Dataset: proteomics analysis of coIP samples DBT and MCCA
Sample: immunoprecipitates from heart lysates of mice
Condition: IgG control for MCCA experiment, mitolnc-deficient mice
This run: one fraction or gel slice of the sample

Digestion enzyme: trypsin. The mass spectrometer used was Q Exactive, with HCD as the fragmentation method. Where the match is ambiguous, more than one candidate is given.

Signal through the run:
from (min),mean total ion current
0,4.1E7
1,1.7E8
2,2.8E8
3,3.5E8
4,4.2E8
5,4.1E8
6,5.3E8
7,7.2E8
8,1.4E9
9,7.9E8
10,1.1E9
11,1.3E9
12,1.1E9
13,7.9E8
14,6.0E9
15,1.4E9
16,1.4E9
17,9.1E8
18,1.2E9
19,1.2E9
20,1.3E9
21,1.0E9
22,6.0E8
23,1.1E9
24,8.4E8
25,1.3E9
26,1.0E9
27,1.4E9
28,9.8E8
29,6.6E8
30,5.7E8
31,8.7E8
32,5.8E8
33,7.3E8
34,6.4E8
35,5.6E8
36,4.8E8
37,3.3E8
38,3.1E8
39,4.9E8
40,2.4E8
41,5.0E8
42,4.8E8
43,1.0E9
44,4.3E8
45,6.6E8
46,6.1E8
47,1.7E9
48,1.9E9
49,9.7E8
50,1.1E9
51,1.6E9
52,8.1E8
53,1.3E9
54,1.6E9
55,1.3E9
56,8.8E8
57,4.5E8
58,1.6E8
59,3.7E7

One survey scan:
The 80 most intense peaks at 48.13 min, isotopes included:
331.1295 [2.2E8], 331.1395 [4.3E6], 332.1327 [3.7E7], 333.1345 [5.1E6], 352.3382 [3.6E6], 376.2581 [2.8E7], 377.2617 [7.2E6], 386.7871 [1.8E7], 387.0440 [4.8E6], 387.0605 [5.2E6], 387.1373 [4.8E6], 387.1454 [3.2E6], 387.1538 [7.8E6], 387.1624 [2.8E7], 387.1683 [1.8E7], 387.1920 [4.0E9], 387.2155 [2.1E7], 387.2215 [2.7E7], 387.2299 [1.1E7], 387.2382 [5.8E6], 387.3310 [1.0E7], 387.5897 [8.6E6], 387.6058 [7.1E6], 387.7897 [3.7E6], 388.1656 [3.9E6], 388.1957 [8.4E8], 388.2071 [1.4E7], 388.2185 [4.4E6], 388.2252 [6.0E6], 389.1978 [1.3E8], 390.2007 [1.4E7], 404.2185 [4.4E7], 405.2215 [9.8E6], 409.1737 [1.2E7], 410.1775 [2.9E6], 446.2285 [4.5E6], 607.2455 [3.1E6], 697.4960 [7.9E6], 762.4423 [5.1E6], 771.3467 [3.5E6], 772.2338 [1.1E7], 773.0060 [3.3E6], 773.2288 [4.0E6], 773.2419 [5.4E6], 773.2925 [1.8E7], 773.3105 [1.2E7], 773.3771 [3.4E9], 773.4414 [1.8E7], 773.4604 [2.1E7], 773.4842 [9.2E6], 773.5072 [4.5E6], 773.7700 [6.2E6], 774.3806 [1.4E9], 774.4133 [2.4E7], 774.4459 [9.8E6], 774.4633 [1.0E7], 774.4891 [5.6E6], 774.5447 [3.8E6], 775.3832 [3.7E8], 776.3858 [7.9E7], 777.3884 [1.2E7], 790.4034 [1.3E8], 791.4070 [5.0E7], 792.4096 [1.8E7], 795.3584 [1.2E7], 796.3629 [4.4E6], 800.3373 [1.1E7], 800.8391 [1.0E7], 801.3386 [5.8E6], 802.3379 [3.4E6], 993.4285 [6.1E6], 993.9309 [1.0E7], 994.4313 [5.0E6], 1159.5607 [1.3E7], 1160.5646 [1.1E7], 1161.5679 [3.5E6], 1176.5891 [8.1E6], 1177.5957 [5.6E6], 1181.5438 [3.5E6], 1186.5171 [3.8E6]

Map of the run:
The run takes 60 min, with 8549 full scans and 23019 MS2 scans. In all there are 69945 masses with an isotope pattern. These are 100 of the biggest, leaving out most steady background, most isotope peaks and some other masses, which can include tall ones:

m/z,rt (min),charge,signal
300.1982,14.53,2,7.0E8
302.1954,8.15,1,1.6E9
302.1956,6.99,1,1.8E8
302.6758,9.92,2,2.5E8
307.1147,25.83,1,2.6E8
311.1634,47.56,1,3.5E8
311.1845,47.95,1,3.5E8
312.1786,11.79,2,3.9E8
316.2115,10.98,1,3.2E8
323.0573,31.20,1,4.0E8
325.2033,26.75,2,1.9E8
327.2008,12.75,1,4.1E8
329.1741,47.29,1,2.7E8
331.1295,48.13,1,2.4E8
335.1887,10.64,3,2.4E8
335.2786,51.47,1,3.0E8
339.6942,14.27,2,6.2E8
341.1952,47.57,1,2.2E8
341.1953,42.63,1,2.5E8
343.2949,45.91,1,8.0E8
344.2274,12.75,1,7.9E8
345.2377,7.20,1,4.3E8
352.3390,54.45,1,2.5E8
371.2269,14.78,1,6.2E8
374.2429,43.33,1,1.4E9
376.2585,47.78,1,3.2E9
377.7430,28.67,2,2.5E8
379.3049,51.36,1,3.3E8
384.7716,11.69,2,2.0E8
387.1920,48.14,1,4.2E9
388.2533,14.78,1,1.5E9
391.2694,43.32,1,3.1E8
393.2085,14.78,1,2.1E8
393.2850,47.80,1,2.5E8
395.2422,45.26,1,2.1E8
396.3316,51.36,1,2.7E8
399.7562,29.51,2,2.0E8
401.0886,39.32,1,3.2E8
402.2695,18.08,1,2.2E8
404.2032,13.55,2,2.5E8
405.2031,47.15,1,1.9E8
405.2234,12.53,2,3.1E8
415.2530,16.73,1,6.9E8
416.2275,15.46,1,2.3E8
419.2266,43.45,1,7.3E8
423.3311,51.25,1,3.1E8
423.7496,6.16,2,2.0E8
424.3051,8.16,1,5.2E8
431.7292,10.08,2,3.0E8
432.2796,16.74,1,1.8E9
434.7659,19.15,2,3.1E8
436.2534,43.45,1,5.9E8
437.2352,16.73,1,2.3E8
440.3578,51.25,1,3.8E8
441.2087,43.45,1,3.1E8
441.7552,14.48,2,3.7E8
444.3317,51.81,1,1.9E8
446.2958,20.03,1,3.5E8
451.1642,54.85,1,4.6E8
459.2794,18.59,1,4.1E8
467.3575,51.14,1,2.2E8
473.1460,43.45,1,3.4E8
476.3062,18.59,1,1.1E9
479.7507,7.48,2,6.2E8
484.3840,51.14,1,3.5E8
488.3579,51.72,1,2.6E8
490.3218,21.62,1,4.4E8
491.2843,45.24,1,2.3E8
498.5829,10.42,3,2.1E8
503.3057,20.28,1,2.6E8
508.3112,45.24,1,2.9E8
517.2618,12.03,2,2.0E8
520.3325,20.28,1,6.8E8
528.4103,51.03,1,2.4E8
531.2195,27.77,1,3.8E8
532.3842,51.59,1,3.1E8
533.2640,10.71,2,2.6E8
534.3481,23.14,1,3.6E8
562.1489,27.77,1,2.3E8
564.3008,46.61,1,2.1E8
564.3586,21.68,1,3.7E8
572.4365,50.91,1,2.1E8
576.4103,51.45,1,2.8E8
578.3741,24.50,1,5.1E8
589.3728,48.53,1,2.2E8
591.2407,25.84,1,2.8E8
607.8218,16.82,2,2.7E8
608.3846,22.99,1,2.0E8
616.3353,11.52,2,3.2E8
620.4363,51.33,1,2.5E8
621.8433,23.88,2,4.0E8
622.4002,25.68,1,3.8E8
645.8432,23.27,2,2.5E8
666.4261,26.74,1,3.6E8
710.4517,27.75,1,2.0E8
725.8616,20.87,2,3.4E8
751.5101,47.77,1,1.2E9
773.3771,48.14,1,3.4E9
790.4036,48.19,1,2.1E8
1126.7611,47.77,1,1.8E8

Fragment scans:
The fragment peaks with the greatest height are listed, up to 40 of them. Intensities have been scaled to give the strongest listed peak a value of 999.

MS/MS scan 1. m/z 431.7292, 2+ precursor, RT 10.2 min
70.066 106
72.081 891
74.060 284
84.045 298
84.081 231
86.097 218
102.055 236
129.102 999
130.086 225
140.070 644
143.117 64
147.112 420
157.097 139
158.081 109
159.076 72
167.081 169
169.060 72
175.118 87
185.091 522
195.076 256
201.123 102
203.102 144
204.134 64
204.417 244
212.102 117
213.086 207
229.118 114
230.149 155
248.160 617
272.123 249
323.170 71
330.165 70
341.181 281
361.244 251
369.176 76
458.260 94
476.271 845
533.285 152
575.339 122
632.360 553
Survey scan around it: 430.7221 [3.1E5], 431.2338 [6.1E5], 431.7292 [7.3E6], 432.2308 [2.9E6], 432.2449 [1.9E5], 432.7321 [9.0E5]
Peak labels: [(147.112, "y1"), (248.160, "y2"), (361.244, "y3"), (476.271, "y4"), (575.339, "y5"), (632.360, "y6"), (129.102, "y1-H2O"), (130.086, "y1-NH3"), (230.149, "y2-H2O"), (458.260, "y4-H2O"), (213.086, "b2-H2O"), (369.176, "b4-H2O"), (102.055, "a1"), (203.102, "a2"), (157.097, "internal GV"), (159.076, "internal TG"), (201.123, "internal DL-CO"), (229.118, "internal DL"), (272.123, "internal GVD"), (330.165, "internal DLT"), (72.081, "immonium V"), (74.060, "immonium T"), (84.045, "immonium E-H2O"), (84.081, "immonium K-NH3"), (86.097, "immonium L/I")]
Plausible peptides:
  ETGVDLTK (firm)

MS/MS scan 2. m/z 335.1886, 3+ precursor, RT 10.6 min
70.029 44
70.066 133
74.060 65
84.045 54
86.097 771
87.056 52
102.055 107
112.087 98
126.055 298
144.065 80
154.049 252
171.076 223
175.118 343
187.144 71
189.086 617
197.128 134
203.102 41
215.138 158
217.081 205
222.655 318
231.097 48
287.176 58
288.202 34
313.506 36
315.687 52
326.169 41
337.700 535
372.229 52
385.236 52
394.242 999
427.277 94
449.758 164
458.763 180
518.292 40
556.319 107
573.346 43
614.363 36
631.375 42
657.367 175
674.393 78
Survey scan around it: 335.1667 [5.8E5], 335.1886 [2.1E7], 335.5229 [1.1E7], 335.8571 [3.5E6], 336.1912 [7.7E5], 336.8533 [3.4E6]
Peak labels: [(175.118, "y1"), (222.655, "y3²⁺"), (573.346, "y4"), (287.176, "y4²⁺"), (674.393, "y5"), (337.700, "y5²⁺"), (394.242, "y6²⁺"), (458.763, "y7²⁺"), (217.081, "b2"), (427.277, "y3-NH3"), (556.319, "y4-NH3"), (657.367, "y5-NH3"), (385.236, "y6-H2O²⁺"), (449.758, "y7-H2O²⁺"), (189.086, "a2"), (187.144, "internal IT-CO"), (197.128, "internal IT-H2O"), (203.102, "internal TE-CO"), (215.138, "internal IT"), (231.097, "internal TE"), (74.060, "immonium T"), (84.045, "immonium E-H2O"), (86.097, "immonium L/I"), (102.055, "immonium E"), (112.087, "immonium R-NH3")]
Plausible peptides:
  SEITELRR (firm)

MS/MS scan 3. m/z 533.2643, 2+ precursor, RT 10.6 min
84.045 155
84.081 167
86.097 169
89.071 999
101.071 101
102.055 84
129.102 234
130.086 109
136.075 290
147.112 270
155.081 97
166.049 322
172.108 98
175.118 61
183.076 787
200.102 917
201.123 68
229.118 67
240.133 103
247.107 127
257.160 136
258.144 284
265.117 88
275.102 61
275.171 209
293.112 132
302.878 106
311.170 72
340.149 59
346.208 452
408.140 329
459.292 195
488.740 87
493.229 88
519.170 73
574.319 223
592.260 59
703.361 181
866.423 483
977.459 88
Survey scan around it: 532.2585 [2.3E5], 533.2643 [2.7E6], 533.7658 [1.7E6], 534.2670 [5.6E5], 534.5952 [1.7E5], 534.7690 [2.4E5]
Peak labels: [(147.112, "y1"), (275.171, "y2"), (346.208, "y3"), (459.292, "y4"), (574.319, "y5"), (703.361, "y6"), (866.423, "y7"), (200.102, "b2"), (129.102, "y1-H2O"), (130.086, "y1-NH3"), (257.160, "y2-H2O"), (258.144, "y2-NH3"), (977.459, "y8-NH3"), (488.740, "y8-H2O²⁺"), (183.076, "b2-NH3"), (172.108, "a2"), (201.123, "internal DI-CO"), (229.118, "internal DI"), (265.117, "internal YE-CO"), (275.102, "internal YE-H2O"), (293.112, "internal YE"), (408.140, "internal YED"), (84.045, "immonium E-H2O"), (84.081, "immonium K-NH3"), (86.097, "immonium L/I"), (101.071, "immonium Q"), (102.055, "immonium E"), (136.075, "immonium Y")]
Plausible peptides:
  AQYEDIAQK (firm)

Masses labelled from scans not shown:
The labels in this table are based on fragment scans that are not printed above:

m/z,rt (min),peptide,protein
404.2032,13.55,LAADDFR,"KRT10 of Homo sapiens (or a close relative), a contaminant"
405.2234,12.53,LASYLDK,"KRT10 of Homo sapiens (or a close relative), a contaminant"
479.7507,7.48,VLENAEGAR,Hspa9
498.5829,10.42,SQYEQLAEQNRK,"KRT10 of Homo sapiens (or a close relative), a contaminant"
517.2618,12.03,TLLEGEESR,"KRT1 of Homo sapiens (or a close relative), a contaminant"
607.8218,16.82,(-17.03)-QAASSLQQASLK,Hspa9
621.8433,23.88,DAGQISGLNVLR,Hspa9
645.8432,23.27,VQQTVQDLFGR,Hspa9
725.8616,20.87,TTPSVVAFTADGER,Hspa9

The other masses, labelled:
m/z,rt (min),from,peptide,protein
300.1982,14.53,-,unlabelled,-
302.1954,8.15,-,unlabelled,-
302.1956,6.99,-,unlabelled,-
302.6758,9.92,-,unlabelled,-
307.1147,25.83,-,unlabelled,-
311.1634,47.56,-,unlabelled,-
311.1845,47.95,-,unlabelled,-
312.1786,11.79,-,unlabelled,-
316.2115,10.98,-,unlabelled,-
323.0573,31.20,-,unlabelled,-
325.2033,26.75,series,"likely an ethoxylated polymer, in a series with steps of C2H4O",-
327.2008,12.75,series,"likely an ethoxylated polymer, in a series with steps of C2H4O",-
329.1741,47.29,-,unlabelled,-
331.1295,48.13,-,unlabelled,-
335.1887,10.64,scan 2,SEITELRR,"KRT10 of Homo sapiens (or a close relative), a contaminant"
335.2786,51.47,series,"likely an ethoxylated polymer, in a series with steps of C2H4O",-
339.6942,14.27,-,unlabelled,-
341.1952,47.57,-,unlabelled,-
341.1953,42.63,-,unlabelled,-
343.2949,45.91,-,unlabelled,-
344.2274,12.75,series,"likely an ethoxylated polymer, in a series with steps of C2H4O",-
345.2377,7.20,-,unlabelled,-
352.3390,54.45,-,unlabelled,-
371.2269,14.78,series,"likely an ethoxylated polymer, in a series with steps of C2H4O",-
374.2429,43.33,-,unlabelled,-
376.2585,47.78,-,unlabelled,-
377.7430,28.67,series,"likely an ethoxylated polymer, in a series with steps of C2H4O",-
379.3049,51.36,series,"likely an ethoxylated polymer, in a series with steps of C2H4O",-
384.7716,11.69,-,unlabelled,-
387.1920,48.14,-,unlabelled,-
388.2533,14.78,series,"likely an ethoxylated polymer, in a series with steps of C2H4O",-
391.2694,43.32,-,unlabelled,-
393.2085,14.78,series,"likely an ethoxylated polymer, in a series with steps of C2H4O",-
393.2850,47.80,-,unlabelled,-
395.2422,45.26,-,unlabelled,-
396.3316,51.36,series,"likely an ethoxylated polymer, in a series with steps of C2H4O",-
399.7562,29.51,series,"likely an ethoxylated polymer, in a series with steps of C2H4O",-
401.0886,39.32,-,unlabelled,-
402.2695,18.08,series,"likely an ethoxylated polymer, in a series with steps of C2H4O",-
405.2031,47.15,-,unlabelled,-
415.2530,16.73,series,"likely an ethoxylated polymer, in a series with steps of C2H4O",-
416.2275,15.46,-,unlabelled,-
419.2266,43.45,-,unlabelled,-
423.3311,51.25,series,"likely an ethoxylated polymer, in a series with steps of C2H4O",-
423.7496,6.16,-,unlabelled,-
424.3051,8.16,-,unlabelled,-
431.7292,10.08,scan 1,ETGVDLTK,Hspa9
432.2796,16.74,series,"likely an ethoxylated polymer, in a series with steps of C2H4O",-
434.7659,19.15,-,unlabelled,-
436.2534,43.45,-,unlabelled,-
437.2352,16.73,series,"likely an ethoxylated polymer, in a series with steps of C2H4O",-
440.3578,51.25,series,"likely an ethoxylated polymer, in a series with steps of C2H4O",-
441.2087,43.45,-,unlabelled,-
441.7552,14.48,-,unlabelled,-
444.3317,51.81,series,"likely an ethoxylated polymer, in a series with steps of C2H4O",-
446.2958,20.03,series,"likely an ethoxylated polymer, in a series with steps of C2H4O",-
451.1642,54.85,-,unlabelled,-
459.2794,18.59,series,"likely an ethoxylated polymer, in a series with steps of C2H4O",-
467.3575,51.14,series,"likely an ethoxylated polymer, in a series with steps of C2H4O",-
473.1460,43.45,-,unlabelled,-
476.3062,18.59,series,"likely an ethoxylated polymer, in a series with steps of C2H4O",-
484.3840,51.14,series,"likely an ethoxylated polymer, in a series with steps of C2H4O",-
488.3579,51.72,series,"likely an ethoxylated polymer, in a series with steps of C2H4O",-
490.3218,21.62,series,"likely an ethoxylated polymer, in a series with steps of C2H4O",-
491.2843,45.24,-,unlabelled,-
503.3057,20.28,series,"likely an ethoxylated polymer, in a series with steps of C2H4O",-
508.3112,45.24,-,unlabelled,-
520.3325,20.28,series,"likely an ethoxylated polymer, in a series with steps of C2H4O",-
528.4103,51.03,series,"likely an ethoxylated polymer, in a series with steps of C2H4O",-
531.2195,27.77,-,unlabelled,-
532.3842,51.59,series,"likely an ethoxylated polymer, in a series with steps of C2H4O",-
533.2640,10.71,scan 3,AQYEDIAQK,"KRT1 of Homo sapiens (or a close relative), a contaminant"
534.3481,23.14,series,"likely an ethoxylated polymer, in a series with steps of C2H4O",-
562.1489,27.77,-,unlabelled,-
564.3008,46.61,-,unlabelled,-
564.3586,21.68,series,"likely an ethoxylated polymer, in a series with steps of C2H4O",-
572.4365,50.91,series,"likely an ethoxylated polymer, in a series with steps of C2H4O",-
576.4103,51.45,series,"likely an ethoxylated polymer, in a series with steps of C2H4O",-
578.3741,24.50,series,"likely an ethoxylated polymer, in a series with steps of C2H4O",-
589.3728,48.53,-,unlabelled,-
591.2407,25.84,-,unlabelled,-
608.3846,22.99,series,"likely an ethoxylated polymer, in a series with steps of C2H4O",-
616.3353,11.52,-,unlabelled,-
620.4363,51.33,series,"likely an ethoxylated polymer, in a series with steps of C2H4O",-
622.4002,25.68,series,"likely an ethoxylated polymer, in a series with steps of C2H4O",-
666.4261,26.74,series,"likely an ethoxylated polymer, in a series with steps of C2H4O",-
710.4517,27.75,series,"likely an ethoxylated polymer, in a series with steps of C2H4O",-
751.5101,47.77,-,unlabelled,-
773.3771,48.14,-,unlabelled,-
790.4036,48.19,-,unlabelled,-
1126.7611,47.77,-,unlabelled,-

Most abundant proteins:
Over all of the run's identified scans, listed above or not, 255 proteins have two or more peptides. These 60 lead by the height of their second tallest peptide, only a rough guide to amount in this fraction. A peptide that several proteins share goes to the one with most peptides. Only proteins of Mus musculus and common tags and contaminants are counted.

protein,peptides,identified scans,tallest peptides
"Stress-70 protein, mitochondrial (Hspa9, P38647)",79,508,6.2E8 4.0E8 3.4E8
"Keratin, type I cytoskeletal 10 (KRT10, P13645, Homo sapiens), a common contaminant",37,156,3.1E8 2.5E8 2.4E8
"Keratin, type II cytoskeletal 1 (KRT1, P04264, Homo sapiens), a common contaminant",52,183,2.6E8 2.0E8 1.7E8
"Keratin, type II cytoskeletal 2 epidermal (KRT2, P35908, Homo sapiens), a common contaminant",40,98,1.4E8 1.0E8 9.4E7
"Sarcoplasmic/endoplasmic reticulum calcium ATPase 2 (Atp2a2, O55143)",52,199,8.9E7 8.7E7 7.1E7
"Trifunctional enzyme subunit alpha, mitochondrial (Hadha, Q8BMS1)",32,92,8.0E7 7.6E7 6.7E7
"Glycogen phosphorylase, muscle form (Pygm, Q9WUB3)",59,158,1.1E8 7.1E7 4.0E7
"ADP/ATP translocase 1 (Slc25a4, P48962)",18,37,7.9E7 4.5E7 3.5E7
"Alpha-actinin-2 (Actn2, Q9JI91)",51,149,5.0E7 4.3E7 4.1E7
"Heat shock cognate 71 kDa protein (Hspa8, P63017)",33,89,7.5E7 4.0E7 3.3E7
"ATP synthase F(1) complex subunit alpha, mitochondrial (Atp5f1a, Q03265)",27,70,3.9E7 3.8E7 3.3E7
"Immunoglobulin heavy constant mu (Ighm, P01872)",19,40,4.1E7 3.8E7 3.1E7
"Endoplasmic reticulum chaperone BiP (Hspa5, P20029)",38,81,5.7E7 3.6E7 3.3E7
"Heterogeneous nuclear ribonucleoprotein U (Hnrnpu, Q8VEK3)",28,49,4.1E7 3.6E7 3.3E7
"Glycogen phosphorylase, brain form (Pygb, Q8CI94)",31,63,4.2E7 3.5E7 3.1E7
"Isocitrate dehydrogenase [NADP], mitochondrial (Idh2, P54071)",21,40,3.8E7 3.5E7 2.9E7
"Keratin, type I cytoskeletal 9 (KRT9, P35527, Homo sapiens), a common contaminant",26,61,5.7E7 3.3E7 2.6E7
"Myosin-6 (Myh6, Q02566)",87,175,3.1E7 3.0E7 2.4E7
"Carnitine O-palmitoyltransferase 1, muscle isoform (Cpt1b, Q924X2)",31,78,7.9E7 2.7E7 2.6E7
"Aconitate hydratase, mitochondrial (Aco2, Q99KI0)",26,59,3.2E7 2.7E7 1.9E7
"Albumin (ALB, P02769, Bos taurus), a common contaminant",30,72,4.5E7 2.6E7 1.8E7
"ATP-dependent 6-phosphofructokinase, muscle type (Pfkm, P47857)",24,49,3.5E7 2.6E7 2.4E7
"Very long-chain specific acyl-CoA dehydrogenase, mitochondrial (Acadvl, P50544)",30,63,3.1E7 2.5E7 1.7E7
"Succinate dehydrogenase [ubiquinone] flavoprotein subunit, mitochondrial (Sdha, Q8K2B3)",24,48,3.6E7 2.1E7 1.8E7
"Immunoglobulin heavy constant gamma 2A (Ighg2a, P01865) (or a close relative)",9,47,7.9E7 2.1E7 1.3E7
"Actin, alpha cardiac muscle 1 (Actc1, P68033) (or a close relative)",13,25,2.7E7 1.8E7 1.4E7
"Glyceraldehyde-3-phosphate dehydrogenase (Gapdh, P16858)",12,20,2.7E7 1.8E7 7.0E6
"MICOS complex subunit Mic60 (Immt, Q8CAQ8)",36,59,2.0E7 1.6E7 1.3E7
"ATP synthase F(1) complex catalytic subunit beta, mitochondrial (Atp5f1b, P56480)",24,84,2.1E7 1.5E7 1.3E7
"Electrogenic aspartate/glutamate antiporter SLC25A12, mitochondrial (Slc25a12, Q8BH59)",31,48,1.8E7 1.4E7 1.3E7
"Keratin, type II cytoskeletal 5 (KRT5, P13647, Homo sapiens), a common contaminant",23,31,1.8E7 1.3E7 1.2E7
"Heterogeneous nuclear ribonucleoprotein U-like protein 1 (Hnrnpul1, Q8VDM6)",21,28,1.4E7 1.3E7 1.1E7
"Heterogeneous nuclear ribonucleoprotein Q (Hnrnpr, Q8VHM5)",11,14,1.3E7 1.3E7 8.0E6
"Polyadenylate-binding protein (Pabpc4, Q6PHQ9)",22,35,1.2E7 1.2E7 1.1E7
"Protein transport protein Sec23A (Sec23a, Q01405)",15,26,1.3E7 1.2E7 5.7E6
"LIM domain-binding protein 3 (Ldb3, Q9JKS4)",13,24,1.9E7 1.2E7 9.0E6
"Transcriptional adapter (Tada2b, D3Z4Z0)",2,3,5.9E7 1.2E7
"Protein-glutamine gamma-glutamyltransferase 2 (Tgm2, P21981)",27,44,1.2E7 1.1E7 1.0E7
"RNA-binding protein FUS (Fus, P56959)",10,20,1.2E7 1.1E7 5.9E6
"Trypsin (P00761, Sus scrofa), a common contaminant",9,84,4.4E9 1.0E7 4.3E6
"Keratin, type I cytoskeletal 14 (KRT14, P02533, Homo sapiens), a common contaminant",17,23,1.3E7 1.0E7 9.3E6
"MAb 31C6 heavy chain (HC, A0A0B6VMB2)",9,11,9.9E6 9.9E6 7.5E6
"Electrogenic aspartate/glutamate antiporter SLC25A13, mitochondrial (Slc25a13, Q9QXX4)",23,31,1.2E7 9.4E6 8.1E6
"3-ketoacyl-CoA thiolase, mitochondrial (Acaa2, Q8BWT1)",11,16,1.1E7 9.2E6 5.8E6
"Igh protein (Igh, Q6PJA7)",4,5,1.5E7 9.1E6 4.6E6
"Heterogeneous nuclear ribonucleoprotein Q (Syncrip, Q7TMK9)",11,14,1.2E7 9.0E6 3.9E6
"Interleukin enhancer-binding factor 3 (Ilf3, Q9Z1X4)",20,27,8.8E6 8.5E6 6.3E6
"Igk protein (Igk, Q58EU8)",13,26,5.6E7 8.5E6 8.4E6
"Medium-chain specific acyl-CoA dehydrogenase, mitochondrial (Acadm, P45952)",12,19,9.9E6 8.5E6 7.6E6
"Sodium/potassium-transporting ATPase subunit alpha-1 (Atp1a1, Q8VDN2)",22,27,8.4E6 8.4E6 5.9E6
"Albumin (Alb, P07724)",16,21,9.7E6 8.4E6 3.2E6
"Plakophilin-2 (Pkp2, Q9CQ73)",17,20,8.4E6 8.1E6 8.0E6
"Protein argonaute-2 (Ago2, Q8CJG0)",27,40,1.8E7 7.9E6 7.7E6
Ig-like domain-containing protein (Q9D8L4),11,34,7.5E7 7.8E6 2.8E6
"Desmin (Des, P31001)",20,23,8.5E6 7.2E6 6.0E6
"RNA-binding protein EWS (Ewsr1, Q61545)",11,24,2.4E7 7.0E6 4.3E6
"NADH-ubiquinone oxidoreductase 75 kDa subunit, mitochondrial (Ndufs1, Q91VD9)",22,24,7.9E6 6.8E6 4.6E6
"Laminin subunit alpha-2 (Lama2, Q60675)",19,31,1.0E7 6.6E6 5.9E6
"Immunoglobulin heavy constant gamma 2B (Ighg2b, P01867)",6,19,4.8E7 6.5E6 4.8E6
"Glycogen [starch] synthase, muscle (Gys1, Q9Z1E4)",11,17,1.6E7 6.5E6 2.6E6